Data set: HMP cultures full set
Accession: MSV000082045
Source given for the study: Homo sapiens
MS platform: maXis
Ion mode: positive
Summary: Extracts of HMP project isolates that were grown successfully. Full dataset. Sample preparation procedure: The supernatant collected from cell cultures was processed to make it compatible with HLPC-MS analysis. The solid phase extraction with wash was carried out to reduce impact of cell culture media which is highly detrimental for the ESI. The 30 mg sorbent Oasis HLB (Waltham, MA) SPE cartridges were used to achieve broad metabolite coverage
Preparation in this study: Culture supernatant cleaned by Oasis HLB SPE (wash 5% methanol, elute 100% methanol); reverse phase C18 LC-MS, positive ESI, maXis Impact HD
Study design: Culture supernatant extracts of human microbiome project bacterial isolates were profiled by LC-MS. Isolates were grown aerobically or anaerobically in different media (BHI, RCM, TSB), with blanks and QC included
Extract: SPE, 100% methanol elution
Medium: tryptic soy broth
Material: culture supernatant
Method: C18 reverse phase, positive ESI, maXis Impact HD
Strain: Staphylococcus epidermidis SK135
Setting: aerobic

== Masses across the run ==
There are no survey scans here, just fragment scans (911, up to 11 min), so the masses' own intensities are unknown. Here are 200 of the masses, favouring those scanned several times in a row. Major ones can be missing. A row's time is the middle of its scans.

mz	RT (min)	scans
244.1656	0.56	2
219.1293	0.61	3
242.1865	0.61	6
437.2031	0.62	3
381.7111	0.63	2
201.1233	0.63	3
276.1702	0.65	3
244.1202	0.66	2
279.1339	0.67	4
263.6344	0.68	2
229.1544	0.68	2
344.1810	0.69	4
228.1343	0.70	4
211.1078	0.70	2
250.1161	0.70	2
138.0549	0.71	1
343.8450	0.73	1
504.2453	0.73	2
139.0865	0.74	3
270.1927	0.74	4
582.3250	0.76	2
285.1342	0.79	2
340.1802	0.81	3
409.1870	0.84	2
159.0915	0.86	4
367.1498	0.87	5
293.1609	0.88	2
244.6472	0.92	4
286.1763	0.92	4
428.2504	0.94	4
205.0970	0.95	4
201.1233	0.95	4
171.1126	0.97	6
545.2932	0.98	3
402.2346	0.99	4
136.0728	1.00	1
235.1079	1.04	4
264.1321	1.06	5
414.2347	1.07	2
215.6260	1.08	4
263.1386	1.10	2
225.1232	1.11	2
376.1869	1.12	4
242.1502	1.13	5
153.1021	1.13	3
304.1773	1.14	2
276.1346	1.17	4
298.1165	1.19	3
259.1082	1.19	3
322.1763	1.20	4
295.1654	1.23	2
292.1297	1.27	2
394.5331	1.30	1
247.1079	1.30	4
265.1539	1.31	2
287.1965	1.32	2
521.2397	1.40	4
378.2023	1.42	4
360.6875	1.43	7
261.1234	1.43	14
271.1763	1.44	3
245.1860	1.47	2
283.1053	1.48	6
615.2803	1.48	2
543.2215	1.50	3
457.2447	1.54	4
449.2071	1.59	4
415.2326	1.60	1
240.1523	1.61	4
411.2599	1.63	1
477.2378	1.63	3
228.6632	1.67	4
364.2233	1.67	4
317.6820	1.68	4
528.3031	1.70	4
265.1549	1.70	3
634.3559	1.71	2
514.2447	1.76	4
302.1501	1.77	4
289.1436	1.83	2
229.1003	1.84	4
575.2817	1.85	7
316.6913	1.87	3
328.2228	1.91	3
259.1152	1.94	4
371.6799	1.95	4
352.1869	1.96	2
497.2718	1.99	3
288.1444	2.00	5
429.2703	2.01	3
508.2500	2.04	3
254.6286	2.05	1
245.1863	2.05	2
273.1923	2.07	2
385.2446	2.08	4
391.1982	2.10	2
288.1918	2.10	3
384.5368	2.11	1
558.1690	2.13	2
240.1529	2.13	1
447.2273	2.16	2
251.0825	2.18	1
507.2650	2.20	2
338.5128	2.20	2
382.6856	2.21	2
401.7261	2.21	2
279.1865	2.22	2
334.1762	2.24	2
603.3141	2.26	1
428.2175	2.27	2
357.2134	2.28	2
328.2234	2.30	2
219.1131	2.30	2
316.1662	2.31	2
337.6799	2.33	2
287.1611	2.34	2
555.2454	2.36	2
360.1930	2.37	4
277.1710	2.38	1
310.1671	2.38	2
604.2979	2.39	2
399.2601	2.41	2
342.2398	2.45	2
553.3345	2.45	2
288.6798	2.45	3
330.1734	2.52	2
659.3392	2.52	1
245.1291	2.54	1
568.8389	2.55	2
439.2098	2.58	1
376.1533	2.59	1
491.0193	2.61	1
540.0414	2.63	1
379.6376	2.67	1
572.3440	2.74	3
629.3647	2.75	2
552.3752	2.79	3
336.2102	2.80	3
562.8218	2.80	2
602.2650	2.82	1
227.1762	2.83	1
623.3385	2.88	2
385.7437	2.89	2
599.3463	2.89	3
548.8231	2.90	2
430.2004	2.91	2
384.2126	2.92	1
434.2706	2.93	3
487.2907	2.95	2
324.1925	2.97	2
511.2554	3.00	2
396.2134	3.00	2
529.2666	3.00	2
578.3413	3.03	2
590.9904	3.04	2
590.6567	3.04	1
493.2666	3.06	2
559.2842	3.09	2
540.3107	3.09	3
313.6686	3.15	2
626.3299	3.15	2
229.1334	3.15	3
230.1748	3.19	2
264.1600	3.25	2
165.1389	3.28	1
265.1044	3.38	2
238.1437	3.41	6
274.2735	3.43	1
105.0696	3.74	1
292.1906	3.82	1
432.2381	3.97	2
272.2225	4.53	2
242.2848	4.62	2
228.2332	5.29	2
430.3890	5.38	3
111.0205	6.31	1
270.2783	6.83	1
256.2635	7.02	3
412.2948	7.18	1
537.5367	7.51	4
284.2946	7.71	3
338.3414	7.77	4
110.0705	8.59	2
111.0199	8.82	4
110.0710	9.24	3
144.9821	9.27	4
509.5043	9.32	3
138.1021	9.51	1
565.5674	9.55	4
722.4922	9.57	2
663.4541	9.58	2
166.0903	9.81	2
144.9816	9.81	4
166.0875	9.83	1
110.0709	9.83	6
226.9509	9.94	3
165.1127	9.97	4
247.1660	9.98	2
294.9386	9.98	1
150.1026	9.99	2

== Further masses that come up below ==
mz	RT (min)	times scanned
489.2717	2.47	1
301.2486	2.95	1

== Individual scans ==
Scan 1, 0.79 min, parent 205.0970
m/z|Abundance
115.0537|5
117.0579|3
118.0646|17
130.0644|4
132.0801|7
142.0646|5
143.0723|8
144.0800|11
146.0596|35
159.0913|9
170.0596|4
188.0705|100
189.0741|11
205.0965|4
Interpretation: [M+H]+ of Tryptophan (C11H12N2O2); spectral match. NC(Cc1c[nH]c2ccccc12)C(=O)O Ambiguous: O=C(O)CNCc1c[nH]c2ccccc12 fits too.
Peak formulas, by exact mass:
- m/z 115.0537 C9H7+ (loss of C2H6N2O2)
- m/z 118.0646 C8H8N+ (loss of C3H5NO2)
- m/z 130.0644 C9H8N+ (loss of C2H5NO2)
- m/z 132.0801 C9H10N+ (loss of C2H3NO2)
- m/z 142.0646 C10H8N+ (loss of CH5NO2)
- m/z 144.0800 C10H10N+ (loss of CH3NO2)
- m/z 146.0596 C9H8NO+ (loss of C2H5NO)
- m/z 159.0913 C10H11N2+ (loss of CH2O2)
- m/z 170.0596 C11H8NO+ (loss of H2O + NH3)
- m/z 188.0705 C11H10NO2+ (loss of NH3)
- m/z 205.0965 C11H13N2O2+ precursor

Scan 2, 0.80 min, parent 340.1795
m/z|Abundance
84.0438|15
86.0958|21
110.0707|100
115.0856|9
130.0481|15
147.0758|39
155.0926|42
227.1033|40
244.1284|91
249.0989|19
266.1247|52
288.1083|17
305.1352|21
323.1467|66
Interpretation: [M+H]+ of C18H21N5O2; best candidate, uncertain: Alogliptin, Cn1c(=O)cc(N2CCCC(N)C2)n(Cc2ccccc2C#N)c1=O. This scan alone may not settle the call. Confidence 0.51.
Peak formulas, by exact mass:
- m/z 84.0438 C4H6NO+
- m/z 86.0958 C5H12N+
- m/z 110.0707 C5H8N3+
- m/z 115.0856 C5H11N2O+
- m/z 155.0926 C6H11N4O+
- m/z 227.1033 C13H13N3O+•
- m/z 249.0989 C14H11N5+•
Candidates for C18H21N5O2 [M+H]+, with the chance of each:
- Alogliptin, Cn1c(=O)cc(N2CCCC(N)C2)n(Cc2ccccc2C#N)c1=O, p=0.51
- not listed, p=0.49

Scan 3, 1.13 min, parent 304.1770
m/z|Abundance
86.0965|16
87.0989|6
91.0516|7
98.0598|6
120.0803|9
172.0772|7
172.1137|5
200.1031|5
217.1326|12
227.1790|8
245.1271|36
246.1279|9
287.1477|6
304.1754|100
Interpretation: [M+H]+ of C15H21N5O2; a weak lead is N=C(N)NCCCC1NC(=O)C(Cc2ccccc2)NC1=O or something close to it. Confidence 0.68.
Peak formulas, by exact mass:
- m/z 86.0965 C5H12N+
- m/z 98.0598 C5H8NO+
- m/z 120.0803 C8H10N+
- m/z 217.1326 C13H17N2O+ (loss of C2H5N3O)
- m/z 245.1271 C14H17N2O2+ (loss of CH5N3)
- m/z 287.1477 C15H19N4O2+ (loss of NH3)
- m/z 304.1754 C15H22N5O2+ precursor

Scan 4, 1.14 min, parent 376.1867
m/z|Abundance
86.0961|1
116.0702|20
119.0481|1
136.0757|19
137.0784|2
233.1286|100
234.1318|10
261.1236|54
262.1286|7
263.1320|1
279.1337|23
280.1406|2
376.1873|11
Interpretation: [M+H]+ of C19H25N3O5; probably Pro-Tyr-Pro, O=C(NC(Cc1ccc(O)cc1)C(=O)N1CCCC1C(=O)O)C1CCCN1 or a near isomer. Confidence 0.74.
Peak formulas, by exact mass:
- m/z 116.0702 C5H10NO2+
- m/z 136.0757 C8H10NO+
- m/z 233.1286 C13H17N2O2+
- m/z 261.1236 C14H17N2O3+
- m/z 279.1337 C14H19N2O4+ (loss of C5H7NO)
- m/z 376.1873 C19H26N3O5+ precursor

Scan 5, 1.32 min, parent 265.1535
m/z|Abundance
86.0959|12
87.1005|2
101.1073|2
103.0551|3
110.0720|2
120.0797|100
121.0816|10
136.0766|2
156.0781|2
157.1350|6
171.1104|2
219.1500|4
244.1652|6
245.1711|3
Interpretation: Level 3: C14H20N2O3 | [M+H]+ | Phenylalanylvaline or isomer | CC(C)C(NC(=O)C(N)Cc1ccccc1)C(=O)O.
Peak formulas, by exact mass:
- m/z 86.0959 C5H12N+
- m/z 103.0551 C8H7+
- m/z 120.0797 C8H10N+
- m/z 219.1500 C13H19N2O+ (loss of CH2O2)

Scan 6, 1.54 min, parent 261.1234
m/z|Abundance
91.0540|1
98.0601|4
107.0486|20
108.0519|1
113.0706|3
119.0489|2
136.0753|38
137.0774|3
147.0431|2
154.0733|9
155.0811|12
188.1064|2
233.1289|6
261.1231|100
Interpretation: [M+H]+, C14H16N2O3, C1(=O)C(Cc2ccc(O)cc2)N=C(O)C2CCCN12, cyclo(tyrosyl-prolyl) [level 2].
Peak formulas, by exact mass:
- m/z 91.0540 C7H7+ benzyl/tropylium
- m/z 98.0601 C5H8NO+
- m/z 107.0486 C7H7O+ hydroxybenzyl
- m/z 113.0706 C5H9N2O+
- m/z 119.0489 C8H7O+
- m/z 136.0753 C8H10NO+ tyrosine immonium
- m/z 147.0431 C9H7O2+
- m/z 154.0733 C7H10N2O2+•
- m/z 155.0811 C7H11N2O2+
- m/z 188.1064 C12H14NO+ (loss of C2H3NO2)
- m/z 233.1289 C13H17N2O2+ (loss of CO)
- m/z 261.1231 C14H17N2O3+ precursor

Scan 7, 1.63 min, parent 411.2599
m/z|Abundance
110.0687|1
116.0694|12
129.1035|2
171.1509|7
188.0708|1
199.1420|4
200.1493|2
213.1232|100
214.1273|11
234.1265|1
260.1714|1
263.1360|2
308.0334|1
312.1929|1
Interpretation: [M+H]+ of C20H34N4O5; probably CC(C)C(N)C(=O)NC(C(=O)N1CCCC1C(=O)N1CCCC1C(=O)O)C(C)C or a near isomer. Confidence 0.78.
Peak formulas, by exact mass:
- m/z 116.0694 C5H10NO2+
- m/z 199.1420 C10H19N2O2+
- m/z 213.1232 C10H17N2O3+

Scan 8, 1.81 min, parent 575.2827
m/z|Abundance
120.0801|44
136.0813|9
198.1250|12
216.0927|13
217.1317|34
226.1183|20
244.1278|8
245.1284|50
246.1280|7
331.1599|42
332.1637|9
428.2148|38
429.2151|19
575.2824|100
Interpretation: [M+H]+ of C27H38N6O8; probably NC(=O)CCC(NC(=O)C1CCCN1C(=O)C1CCCN1C(=O)C(N)Cc1ccccc1)C(=O)NC(CO)C(=O)O or a near isomer. Confidence 0.74.
Peak formulas, by exact mass:
- m/z 120.0801 C8H10N+
- m/z 226.1183 C10H16N3O3+
- m/z 244.1278 C10H18N3O4+
- m/z 245.1284 C14H17N2O2+
- m/z 246.1280 C18H16N+
- m/z 331.1599 C13H23N4O6+
- m/z 575.2824 C27H39N6O8+ precursor

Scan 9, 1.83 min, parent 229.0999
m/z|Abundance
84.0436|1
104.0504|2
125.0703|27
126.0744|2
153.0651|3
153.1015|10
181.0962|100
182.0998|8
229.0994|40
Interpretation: [M+H]+ of C10H16N2O2S; a weak lead is cyclo(methionylpropyl), CSCCC1NC(=O)C2CCCN2C1=O or something close to it. Confidence 0.60.
Peak formulas, by exact mass:
- m/z 125.0703 C6H9N2O+
- m/z 153.1015 C8H13N2O+ (loss of C2H4OS)
- m/z 181.0962 C9H13N2O2+ (loss of CH4S)
- m/z 229.0994 C10H17N2O2S+ precursor

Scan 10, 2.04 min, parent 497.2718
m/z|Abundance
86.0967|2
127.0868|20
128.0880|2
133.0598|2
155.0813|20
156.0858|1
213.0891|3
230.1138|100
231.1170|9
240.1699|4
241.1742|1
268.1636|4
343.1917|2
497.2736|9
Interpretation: [M+H]+ of C22H36N6O7; a weak lead is CCC(C)C(NC(=O)C1CCCN1C(=O)CN)C(=O)N1CCCC1C(=O)NC(CC(N)=O)C(=O)O or something close to it. Confidence 0.52.
Peak formulas, by exact mass:
- m/z 127.0868 C6H11N2O+
- m/z 155.0813 C7H11N2O2+
- m/z 230.1138 C9H16N3O4+
- m/z 497.2736 C22H37N6O7+ precursor

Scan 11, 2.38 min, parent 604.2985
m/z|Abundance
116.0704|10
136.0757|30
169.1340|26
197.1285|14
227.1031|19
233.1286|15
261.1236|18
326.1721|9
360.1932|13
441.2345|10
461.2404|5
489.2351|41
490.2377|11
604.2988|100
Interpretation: [M+H]+ of C29H41N5O9; probably beta-casochemotide-1, CC(C)C(NC(=O)C1CCCN1C(=O)C(N)Cc1ccc(O)cc1)C(=O)NC(CCC(=O)O)C(=O)N1CCCC1C(=O)O or a near isomer. Confidence 0.78.
Peak formulas, by exact mass:
- m/z 116.0704 C5H10NO2+
- m/z 136.0757 C8H10NO+
- m/z 169.1340 C9H17N2O+
- m/z 197.1285 C10H17N2O2+
- m/z 227.1031 C10H15N2O4+
- m/z 233.1286 C13H17N2O2+
- m/z 261.1236 C14H17N2O3+
- m/z 489.2351 C24H33N4O7+
- m/z 604.2988 C29H42N5O9+ precursor

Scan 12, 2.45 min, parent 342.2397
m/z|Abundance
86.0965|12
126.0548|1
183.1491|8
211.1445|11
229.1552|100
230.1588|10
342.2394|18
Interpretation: Level 2: diprotin A | C17H31N3O4 | [M+H]+ | CCC(C)C(N)C(=O)N1CCCC1C(=O)NC(C(=O)O)C(C)CC Regioisomers cannot be ruled out by MS2.
Peak formulas, by exact mass:
- m/z 86.0965 C5H12N+
- m/z 126.0548 C6H8NO2+
- m/z 183.1491 C10H19N2O+
- m/z 211.1445 C11H19N2O2+
- m/z 229.1552 C11H21N2O3+
- m/z 342.2394 C17H32N3O4+ precursor

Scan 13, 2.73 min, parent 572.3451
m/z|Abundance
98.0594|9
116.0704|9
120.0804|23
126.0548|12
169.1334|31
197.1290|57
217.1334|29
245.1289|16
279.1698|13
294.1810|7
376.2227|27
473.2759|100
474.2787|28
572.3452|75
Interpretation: [M+H]+ of C30H45N5O6; a weak lead is CC(C)CC(NC(=O)C(Cc1ccccc1)NC(=O)C1CCCN1C(=O)C1CCCN1C(=O)C(N)C(C)C)C(=O)O or something close to it. Confidence 0.55.
Peak formulas, by exact mass:
- m/z 98.0594 C5H8NO+
- m/z 116.0704 C5H10NO2+
- m/z 120.0804 C8H10N+
- m/z 126.0548 C6H8NO2+
- m/z 169.1334 C9H17N2O+
- m/z 197.1290 C10H17N2O2+
- m/z 217.1334 C13H17N2O+
- m/z 245.1289 C14H17N2O2+
- m/z 279.1698 C15H23N2O3+
- m/z 294.1810 C15H24N3O3+
- m/z 376.2227 C20H30N3O4+
- m/z 473.2759 C25H37N4O5+ (loss of C5H9NO)
- m/z 572.3452 C30H46N5O6+ precursor

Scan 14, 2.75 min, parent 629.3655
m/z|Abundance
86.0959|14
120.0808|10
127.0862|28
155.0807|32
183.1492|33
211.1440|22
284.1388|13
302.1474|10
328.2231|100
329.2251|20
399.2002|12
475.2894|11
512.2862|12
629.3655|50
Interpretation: [M+H]+ of C32H48N6O7; a weak lead is CCC(C)C(NC(=O)C1CCCN1C(=O)C(Cc1ccccc1)NC(=O)C1CCCN1C(=O)CN)C(=O)NC(C(=O)O)C(C)C or something close to it. Confidence 0.51.
Peak formulas, by exact mass:
- m/z 86.0959 C5H12N+
- m/z 120.0808 C8H10N+
- m/z 127.0862 C6H11N2O+
- m/z 155.0807 C7H11N2O2+
- m/z 183.1492 C10H19N2O+
- m/z 211.1440 C11H19N2O2+
- m/z 284.1388 C16H18N3O2+
- m/z 328.2231 C16H30N3O4+
- m/z 512.2862 C27H38N5O5+
- m/z 629.3655 C32H49N6O7+ precursor
Candidates for C32H48N6O7 [M+H]+, with the chance of each:
- CCC(C)C(NC(=O)C1CCCN1C(=O)C(Cc1ccccc1)NC(=O)C1CCCN1C(=O)CN)C(=O)NC(C(=O)O)C(C)C, p=0.28
- CC(C)CC(NC(=O)C1CCCN1C(=O)C(Cc1ccccc1)NC(=O)C1CCCN1C(=O)CN)C(=O)NC(C(=O)O)C(C)C (in silico), p=0.05
- not listed, p=0.67

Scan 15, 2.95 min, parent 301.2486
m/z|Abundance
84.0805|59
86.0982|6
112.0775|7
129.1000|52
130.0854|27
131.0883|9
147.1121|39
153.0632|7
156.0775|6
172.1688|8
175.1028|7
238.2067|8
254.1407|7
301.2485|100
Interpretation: [M+H]+ of C16H32N2O3; a weak lead is Lys-C10:0, CCCCCCCCCC(=O)NC(CCCCN)C(=O)O or something close to it. Confidence 0.58.
Peak formulas, by exact mass:
- m/z 84.0805 C5H10N+
- m/z 130.0854 C6H12NO2+
- m/z 147.1121 C6H15N2O2+
- m/z 172.1688 C10H22NO+
- m/z 301.2485 C16H33N2O3+ precursor
Candidates for C16H32N2O3 [M+H]+, with the chance of each:
- Lys-C10:0, CCCCCCCCCC(=O)NC(CCCCN)C(=O)O, p=0.21
- C10:0 N-Acyl Lysine, CCCCCCCCCC(=O)NCCCCC(N)C(=O)O, p=0.06
- not listed, p=0.73

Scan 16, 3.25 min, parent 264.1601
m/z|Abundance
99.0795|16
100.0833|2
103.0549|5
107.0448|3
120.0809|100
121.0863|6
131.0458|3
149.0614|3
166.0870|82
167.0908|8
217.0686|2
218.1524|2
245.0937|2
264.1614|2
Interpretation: C15H21NO3, seen as [M+H]+. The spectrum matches Phe-C6:0, CCCCCC(=O)NC(Cc1ccccc1)C(=O)O (MSI level 2).
Peak formulas, by exact mass:
- m/z 99.0795 C6H11O+
- m/z 103.0549 C8H7+
- m/z 120.0809 C8H10N+ phenylalanine immonium
- m/z 166.0870 C9H12NO2+ (loss of C6H10O)
- m/z 218.1524 C14H20NO+ (loss of CH2O2)
- m/z 264.1614 C15H22NO3+ precursor

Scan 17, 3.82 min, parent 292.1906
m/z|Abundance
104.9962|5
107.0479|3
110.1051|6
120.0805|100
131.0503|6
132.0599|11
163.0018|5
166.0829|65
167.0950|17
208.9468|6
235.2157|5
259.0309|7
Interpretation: [M+H]+ of C17H25NO3; a weak lead is Phe-C8:0, CCCCCCCC(=O)NC(Cc1ccccc1)C(=O)O or something close to it. This scan alone may not settle the call. Confidence 0.68.
Peak formulas, by exact mass:
- m/z 120.0805 C8H10N+
Candidates for C17H25NO3 [M+H]+, with the chance of each:
- Phe-C8:0, CCCCCCCC(=O)NC(Cc1ccccc1)C(=O)O, p=0.37
- CC(C)CCCCC(=O)NC(Cc1ccccc1)C(=O)O (in silico), p=0.03
- not listed, p=0.60

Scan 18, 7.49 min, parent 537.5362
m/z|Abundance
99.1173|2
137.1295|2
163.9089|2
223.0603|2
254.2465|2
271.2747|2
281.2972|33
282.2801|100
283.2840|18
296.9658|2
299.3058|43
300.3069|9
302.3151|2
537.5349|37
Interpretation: [M+H]+ of C34H68N2O2; a weak lead is N-[2-(hexadecanoylamino)ethyl]hexadecanamide, CCCCCCCCCCCCCCCC(=O)NCCNC(=O)CCCCCCCCCCCCCCC or something close to it. Confidence 0.67.
Peak formulas, by exact mass:
- m/z 282.2801 C18H36NO+
- m/z 299.3058 C18H39N2O+
- m/z 537.5349 C34H69N2O2+ precursor

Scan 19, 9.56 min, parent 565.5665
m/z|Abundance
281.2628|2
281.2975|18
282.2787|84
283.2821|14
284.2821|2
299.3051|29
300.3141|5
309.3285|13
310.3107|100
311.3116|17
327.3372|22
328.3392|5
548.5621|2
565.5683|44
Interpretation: [M+H]+ of C36H72N2O2; probably N-[2-(hexadecanoylamino)ethyl]octadecanamide, CCCCCCCCCCCCCCCCCC(=O)NCCNC(=O)CCCCCCCCCCCCCCC or a near isomer. Confidence 0.73. Class: Fatty Acyls.
Peak formulas, by exact mass:
- m/z 282.2787 C18H36NO+
- m/z 299.3051 C18H39N2O+
- m/z 310.3107 C20H40NO+
- m/z 327.3372 C20H43N2O+
- m/z 565.5683 C36H73N2O2+ precursor

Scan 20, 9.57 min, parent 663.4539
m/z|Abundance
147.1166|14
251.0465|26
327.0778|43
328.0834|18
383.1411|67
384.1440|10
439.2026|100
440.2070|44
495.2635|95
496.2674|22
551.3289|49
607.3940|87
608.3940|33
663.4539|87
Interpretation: Likely Tris(2,4-di-tert-butylphenyl)phosphate, CC(C)(C)c1ccc(OP(=O)(Oc2ccc(C(C)(C)C)cc2C(C)(C)C)Oc2ccc(C(C)(C)C)cc2C(C)(C)C)c(C(C)(C)C)c1 (C42H63O4P, [M+H]+). Confidence 0.81. Class: Organic phosphoric acids and derivatives.
Peak formulas, by exact mass:
- m/z 147.1166 C11H15+
- m/z 383.1411 C22H24O4P+
- m/z 439.2026 C26H32O4P+
- m/z 495.2635 C30H40O4P+
- m/z 551.3289 C34H48O4P+
- m/z 607.3940 C38H56O4P+ (loss of C4H8)
- m/z 608.3940 C38H57O4P+•
- m/z 663.4539 C42H64O4P+ precursor
Candidates for C42H63O4P [M+H]+, with the chance of each:
- Tris(2,4-di-tert-butylphenyl)phosphate, CC(C)(C)c1ccc(OP(=O)(Oc2ccc(C(C)(C)C)cc2C(C)(C)C)Oc2ccc(C(C)(C)C)cc2C(C)(C)C)c(C(C)(C)C)c1, p=0.81
- not listed, p=0.19

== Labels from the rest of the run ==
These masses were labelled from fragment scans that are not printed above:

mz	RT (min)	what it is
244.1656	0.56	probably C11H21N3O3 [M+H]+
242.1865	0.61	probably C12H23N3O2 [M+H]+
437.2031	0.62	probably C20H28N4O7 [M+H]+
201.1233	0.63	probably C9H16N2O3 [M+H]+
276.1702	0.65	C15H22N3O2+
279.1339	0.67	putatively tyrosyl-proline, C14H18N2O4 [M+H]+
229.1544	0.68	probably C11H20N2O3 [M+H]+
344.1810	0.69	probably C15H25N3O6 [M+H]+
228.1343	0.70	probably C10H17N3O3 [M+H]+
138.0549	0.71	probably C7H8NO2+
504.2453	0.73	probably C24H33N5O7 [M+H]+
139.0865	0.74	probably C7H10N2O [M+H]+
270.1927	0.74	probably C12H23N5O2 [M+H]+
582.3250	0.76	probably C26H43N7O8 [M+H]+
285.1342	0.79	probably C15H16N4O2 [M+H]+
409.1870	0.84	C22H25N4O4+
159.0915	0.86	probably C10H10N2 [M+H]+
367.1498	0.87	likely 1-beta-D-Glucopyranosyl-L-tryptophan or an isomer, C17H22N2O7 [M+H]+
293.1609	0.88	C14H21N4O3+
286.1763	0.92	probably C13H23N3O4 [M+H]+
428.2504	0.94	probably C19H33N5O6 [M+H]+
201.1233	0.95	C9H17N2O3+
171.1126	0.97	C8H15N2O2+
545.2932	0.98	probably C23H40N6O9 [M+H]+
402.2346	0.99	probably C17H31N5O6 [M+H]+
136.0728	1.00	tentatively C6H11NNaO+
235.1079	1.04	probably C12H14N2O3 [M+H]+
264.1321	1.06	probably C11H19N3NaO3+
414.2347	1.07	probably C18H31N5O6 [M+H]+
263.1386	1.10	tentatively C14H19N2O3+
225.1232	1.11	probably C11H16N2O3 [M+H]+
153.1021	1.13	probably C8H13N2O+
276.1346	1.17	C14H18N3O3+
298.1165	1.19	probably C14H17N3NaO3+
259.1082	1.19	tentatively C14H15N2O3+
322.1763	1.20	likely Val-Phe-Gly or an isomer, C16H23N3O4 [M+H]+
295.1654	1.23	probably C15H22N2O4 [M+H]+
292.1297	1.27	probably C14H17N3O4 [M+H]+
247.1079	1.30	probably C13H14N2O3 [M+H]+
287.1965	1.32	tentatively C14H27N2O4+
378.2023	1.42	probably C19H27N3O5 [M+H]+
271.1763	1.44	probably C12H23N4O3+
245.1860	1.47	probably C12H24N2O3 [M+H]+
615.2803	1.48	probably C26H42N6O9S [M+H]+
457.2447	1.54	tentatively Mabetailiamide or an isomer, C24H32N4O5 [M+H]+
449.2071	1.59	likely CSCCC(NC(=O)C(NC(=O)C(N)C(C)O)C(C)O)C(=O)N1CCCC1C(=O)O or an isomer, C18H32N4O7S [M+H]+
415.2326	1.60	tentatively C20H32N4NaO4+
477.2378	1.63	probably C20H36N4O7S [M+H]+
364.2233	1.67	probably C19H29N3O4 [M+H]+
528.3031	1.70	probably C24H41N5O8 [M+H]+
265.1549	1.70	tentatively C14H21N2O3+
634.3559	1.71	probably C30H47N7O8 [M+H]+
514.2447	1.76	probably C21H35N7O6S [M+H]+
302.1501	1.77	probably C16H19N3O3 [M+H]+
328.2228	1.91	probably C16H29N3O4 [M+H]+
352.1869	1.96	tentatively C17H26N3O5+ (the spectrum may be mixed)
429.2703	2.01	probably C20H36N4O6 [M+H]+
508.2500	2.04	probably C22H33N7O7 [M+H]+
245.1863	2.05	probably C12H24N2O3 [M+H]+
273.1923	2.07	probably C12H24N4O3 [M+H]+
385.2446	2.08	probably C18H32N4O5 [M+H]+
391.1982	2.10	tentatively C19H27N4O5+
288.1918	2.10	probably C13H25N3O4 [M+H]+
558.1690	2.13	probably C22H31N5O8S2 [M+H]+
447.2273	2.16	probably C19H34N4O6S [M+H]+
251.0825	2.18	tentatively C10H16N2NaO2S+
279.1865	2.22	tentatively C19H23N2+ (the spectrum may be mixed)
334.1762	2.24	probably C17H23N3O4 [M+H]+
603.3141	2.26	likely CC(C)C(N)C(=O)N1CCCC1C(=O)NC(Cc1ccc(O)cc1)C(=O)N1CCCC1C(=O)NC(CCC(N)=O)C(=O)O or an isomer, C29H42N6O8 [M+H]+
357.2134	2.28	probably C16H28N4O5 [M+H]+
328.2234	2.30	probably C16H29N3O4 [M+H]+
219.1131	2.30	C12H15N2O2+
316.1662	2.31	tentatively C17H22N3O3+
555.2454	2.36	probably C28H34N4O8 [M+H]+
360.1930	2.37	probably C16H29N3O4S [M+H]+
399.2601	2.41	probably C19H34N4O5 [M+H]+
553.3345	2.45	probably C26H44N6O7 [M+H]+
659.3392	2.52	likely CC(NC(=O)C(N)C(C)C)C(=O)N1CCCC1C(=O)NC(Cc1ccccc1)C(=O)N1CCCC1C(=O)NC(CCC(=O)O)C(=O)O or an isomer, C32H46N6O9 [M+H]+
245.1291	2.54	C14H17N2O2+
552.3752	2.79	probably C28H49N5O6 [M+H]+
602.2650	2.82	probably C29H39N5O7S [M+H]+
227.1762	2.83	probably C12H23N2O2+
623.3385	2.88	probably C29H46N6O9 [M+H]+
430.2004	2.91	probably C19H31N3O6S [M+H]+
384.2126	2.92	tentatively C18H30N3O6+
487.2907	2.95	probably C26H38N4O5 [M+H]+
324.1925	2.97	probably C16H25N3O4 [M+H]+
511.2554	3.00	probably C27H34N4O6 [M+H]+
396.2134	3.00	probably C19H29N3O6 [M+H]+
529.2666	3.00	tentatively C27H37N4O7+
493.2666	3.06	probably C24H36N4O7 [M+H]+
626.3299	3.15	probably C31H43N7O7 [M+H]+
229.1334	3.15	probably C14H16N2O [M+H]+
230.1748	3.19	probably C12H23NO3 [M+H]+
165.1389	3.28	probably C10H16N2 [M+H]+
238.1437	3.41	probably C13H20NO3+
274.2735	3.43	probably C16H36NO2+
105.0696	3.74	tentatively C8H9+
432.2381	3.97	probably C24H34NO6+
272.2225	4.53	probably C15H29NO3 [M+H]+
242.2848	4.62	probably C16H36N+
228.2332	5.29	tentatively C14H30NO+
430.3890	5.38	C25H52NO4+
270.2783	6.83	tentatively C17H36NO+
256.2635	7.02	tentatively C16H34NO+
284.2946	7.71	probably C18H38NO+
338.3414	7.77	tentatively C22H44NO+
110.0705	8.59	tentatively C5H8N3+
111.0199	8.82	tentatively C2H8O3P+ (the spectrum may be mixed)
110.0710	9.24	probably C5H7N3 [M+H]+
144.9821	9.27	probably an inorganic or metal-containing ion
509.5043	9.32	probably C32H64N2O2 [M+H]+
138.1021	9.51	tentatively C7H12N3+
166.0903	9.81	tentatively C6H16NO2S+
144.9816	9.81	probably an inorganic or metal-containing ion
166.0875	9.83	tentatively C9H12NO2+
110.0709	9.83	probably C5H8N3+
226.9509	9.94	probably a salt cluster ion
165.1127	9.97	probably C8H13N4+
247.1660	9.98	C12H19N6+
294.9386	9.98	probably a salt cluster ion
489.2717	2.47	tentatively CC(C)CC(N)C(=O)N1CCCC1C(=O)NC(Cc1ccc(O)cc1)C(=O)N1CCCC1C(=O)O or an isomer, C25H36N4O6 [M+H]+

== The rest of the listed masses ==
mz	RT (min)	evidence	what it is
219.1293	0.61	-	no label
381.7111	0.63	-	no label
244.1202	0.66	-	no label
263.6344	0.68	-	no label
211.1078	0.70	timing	probably [M+H-NH3]+ of the molecule that gives 228.1343 (C10H17N3O3)
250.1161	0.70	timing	probably [M+Na]+ of the molecule that gives 228.1343 (C10H17N3O3)
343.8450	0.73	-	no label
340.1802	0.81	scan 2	tentatively Alogliptin, C18H21N5O2 [M+H]+
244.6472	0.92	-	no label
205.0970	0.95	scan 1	putatively Tryptophan or an isomer, C11H12N2O2 [M+H]+
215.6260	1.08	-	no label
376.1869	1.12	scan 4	likely Pro-Tyr-Pro or an isomer, C19H25N3O5 [M+H]+
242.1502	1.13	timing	probably [M+NH4]+ of the molecule that gives 225.1232 (C11H16N2O3)
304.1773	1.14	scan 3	tentatively N=C(N)NCCCC1NC(=O)C(Cc2ccccc2)NC1=O or an isomer, C15H21N5O2 [M+H]+
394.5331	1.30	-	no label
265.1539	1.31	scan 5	tentatively Phenylalanylvaline or an isomer, C14H20N2O3 [M+H]+
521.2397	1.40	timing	probably [2M+H]+ of the molecule that gives 261.1234 (putatively cyclo(tyrosyl-prolyl))
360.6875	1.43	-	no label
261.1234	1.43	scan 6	putatively cyclo(tyrosyl-prolyl), C14H16N2O3 [M+H]+
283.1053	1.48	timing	probably [M+Na]+ of the molecule that gives 261.1234 (putatively cyclo(tyrosyl-prolyl))
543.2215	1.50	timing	probably [2M+Na]+ of the molecule that gives 261.1234 (putatively cyclo(tyrosyl-prolyl))
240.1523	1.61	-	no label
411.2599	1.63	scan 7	likely CC(C)C(N)C(=O)NC(C(=O)N1CCCC1C(=O)N1CCCC1C(=O)O)C(C)C or an isomer, C20H34N4O5 [M+H]+
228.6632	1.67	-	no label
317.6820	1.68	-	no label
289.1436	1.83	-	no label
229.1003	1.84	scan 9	tentatively cyclo(methionylpropyl) or an isomer, C10H16N2O2S [M+H]+
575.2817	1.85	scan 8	likely NC(=O)CCC(NC(=O)C1CCCN1C(=O)C1CCCN1C(=O)C(N)Cc1ccccc1)C(=O)NC(CO)C(=O)O or an isomer, C27H38N6O8 [M+H]+
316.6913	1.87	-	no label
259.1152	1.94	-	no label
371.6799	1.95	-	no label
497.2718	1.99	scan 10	tentatively CCC(C)C(NC(=O)C1CCCN1C(=O)CN)C(=O)N1CCCC1C(=O)NC(CC(N)=O)C(=O)O or an isomer, C22H36N6O7 [M+H]+
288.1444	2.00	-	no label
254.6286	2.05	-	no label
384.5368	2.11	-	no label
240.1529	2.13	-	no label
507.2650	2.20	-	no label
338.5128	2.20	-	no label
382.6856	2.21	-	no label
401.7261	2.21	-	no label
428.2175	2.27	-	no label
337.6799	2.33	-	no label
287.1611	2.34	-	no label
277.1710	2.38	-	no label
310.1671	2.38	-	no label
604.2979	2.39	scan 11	likely beta-casochemotide-1 or an isomer, C29H41N5O9 [M+H]+
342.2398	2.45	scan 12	putatively diprotin A or an isomer, C17H31N3O4 [M+H]+
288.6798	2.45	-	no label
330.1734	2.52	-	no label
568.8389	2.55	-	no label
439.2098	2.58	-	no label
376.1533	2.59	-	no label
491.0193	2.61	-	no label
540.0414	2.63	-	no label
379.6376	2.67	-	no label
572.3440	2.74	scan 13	tentatively CC(C)CC(NC(=O)C(Cc1ccccc1)NC(=O)C1CCCN1C(=O)C1CCCN1C(=O)C(N)C(C)C)C(=O)O or an isomer, C30H45N5O6 [M+H]+
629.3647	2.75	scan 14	tentatively CCC(C)C(NC(=O)C1CCCN1C(=O)C(Cc1ccccc1)NC(=O)C1CCCN1C(=O)CN)C(=O)NC(C(=O)O)C(C)C or an isomer, C32H48N6O7 [M+H]+
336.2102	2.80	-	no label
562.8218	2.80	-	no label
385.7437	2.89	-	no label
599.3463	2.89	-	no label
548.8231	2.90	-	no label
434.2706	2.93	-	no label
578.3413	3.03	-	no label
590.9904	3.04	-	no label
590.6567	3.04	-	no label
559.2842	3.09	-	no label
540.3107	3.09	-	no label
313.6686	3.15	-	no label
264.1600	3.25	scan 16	putatively Phe-C6:0, C15H21NO3 [M+H]+
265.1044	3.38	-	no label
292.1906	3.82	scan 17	tentatively Phe-C8:0 or an isomer, C17H25NO3 [M+H]+
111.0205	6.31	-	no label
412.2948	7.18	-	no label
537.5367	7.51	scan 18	tentatively N-[2-(hexadecanoylamino)ethyl]hexadecanamide or an isomer, C34H68N2O2 [M+H]+, usually a lab contaminant
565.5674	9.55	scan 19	likely N-[2-(hexadecanoylamino)ethyl]octadecanamide or an isomer, C36H72N2O2 [M+H]+, usually a lab contaminant
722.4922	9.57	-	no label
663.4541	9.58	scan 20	likely Tris(2,4-di-tert-butylphenyl)phosphate, C42H63O4P [M+H]+, usually a lab contaminant
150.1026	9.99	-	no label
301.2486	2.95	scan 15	tentatively Lys-C10:0 or an isomer, C16H32N2O3 [M+H]+

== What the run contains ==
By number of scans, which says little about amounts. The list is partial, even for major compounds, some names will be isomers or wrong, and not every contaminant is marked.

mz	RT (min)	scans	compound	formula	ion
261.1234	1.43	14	putatively cyclo(tyrosyl-prolyl)	C14H16N2O3	[M+H]+
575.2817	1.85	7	likely NC(=O)CCC(NC(=O)C1CCCN1C(=O)C1CCCN1C(=O)C(N)Cc1ccccc1)C(=O)NC(CO)C(=O)O or an isomer	C27H38N6O8	[M+H]+
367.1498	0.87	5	likely 1-beta-D-Glucopyranosyl-L-tryptophan or an isomer	C17H22N2O7	[M+H]+
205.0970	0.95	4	putatively Tryptophan or an isomer	C11H12N2O2	[M+H]+
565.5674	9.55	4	likely N-[2-(hexadecanoylamino)ethyl]octadecanamide or an isomer, usually a lab contaminant	C36H72N2O2	[M+H]+
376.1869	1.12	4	likely Pro-Tyr-Pro or an isomer	C19H25N3O5	[M+H]+
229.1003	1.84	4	tentatively cyclo(methionylpropyl) or an isomer	C10H16N2O2S	[M+H]+
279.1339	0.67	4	putatively tyrosyl-proline	C14H18N2O4	[M+H]+
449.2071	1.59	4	likely CSCCC(NC(=O)C(NC(=O)C(N)C(C)O)C(C)O)C(=O)N1CCCC1C(=O)O or an isomer	C18H32N4O7S	[M+H]+
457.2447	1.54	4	tentatively Mabetailiamide or an isomer	C24H32N4O5	[M+H]+
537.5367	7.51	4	tentatively N-[2-(hexadecanoylamino)ethyl]hexadecanamide or an isomer, usually a lab contaminant	C34H68N2O2	[M+H]+
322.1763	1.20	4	likely Val-Phe-Gly or an isomer	C16H23N3O4	[M+H]+
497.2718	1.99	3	tentatively CCC(C)C(NC(=O)C1CCCN1C(=O)CN)C(=O)N1CCCC1C(=O)NC(CC(N)=O)C(=O)O or an isomer	C22H36N6O7	[M+H]+
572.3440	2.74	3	tentatively CC(C)CC(NC(=O)C(Cc1ccccc1)NC(=O)C1CCCN1C(=O)C1CCCN1C(=O)C(N)C(C)C)C(=O)O or an isomer	C30H45N5O6	[M+H]+
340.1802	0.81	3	tentatively Alogliptin	C18H21N5O2	[M+H]+
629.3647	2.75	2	tentatively CCC(C)C(NC(=O)C1CCCN1C(=O)C(Cc1ccccc1)NC(=O)C1CCCN1C(=O)CN)C(=O)NC(C(=O)O)C(C)C or an isomer	C32H48N6O7	[M+H]+
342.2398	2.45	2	putatively diprotin A or an isomer	C17H31N3O4	[M+H]+
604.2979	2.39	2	likely beta-casochemotide-1 or an isomer	C29H41N5O9	[M+H]+
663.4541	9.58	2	likely Tris(2,4-di-tert-butylphenyl)phosphate, usually a lab contaminant	C42H63O4P	[M+H]+
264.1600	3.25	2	putatively Phe-C6:0	C15H21NO3	[M+H]+
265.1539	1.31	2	tentatively Phenylalanylvaline or an isomer	C14H20N2O3	[M+H]+
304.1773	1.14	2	tentatively N=C(N)NCCCC1NC(=O)C(Cc2ccccc2)NC1=O or an isomer	C15H21N5O2	[M+H]+
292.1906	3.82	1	tentatively Phe-C8:0 or an isomer	C17H25NO3	[M+H]+
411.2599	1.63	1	likely CC(C)C(N)C(=O)NC(C(=O)N1CCCC1C(=O)N1CCCC1C(=O)O)C(C)C or an isomer	C20H34N4O5	[M+H]+
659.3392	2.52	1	likely CC(NC(=O)C(N)C(C)C)C(=O)N1CCCC1C(=O)NC(Cc1ccccc1)C(=O)N1CCCC1C(=O)NC(CCC(=O)O)C(=O)O or an isomer	C32H46N6O9	[M+H]+
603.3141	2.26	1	likely CC(C)C(N)C(=O)N1CCCC1C(=O)NC(Cc1ccc(O)cc1)C(=O)N1CCCC1C(=O)NC(CCC(N)=O)C(=O)O or an isomer	C29H42N6O8	[M+H]+
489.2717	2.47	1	tentatively CC(C)CC(N)C(=O)N1CCCC1C(=O)NC(Cc1ccc(O)cc1)C(=O)N1CCCC1C(=O)O or an isomer	C25H36N4O6	[M+H]+
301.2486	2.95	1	tentatively Lys-C10:0 or an isomer	C16H32N2O3	[M+H]+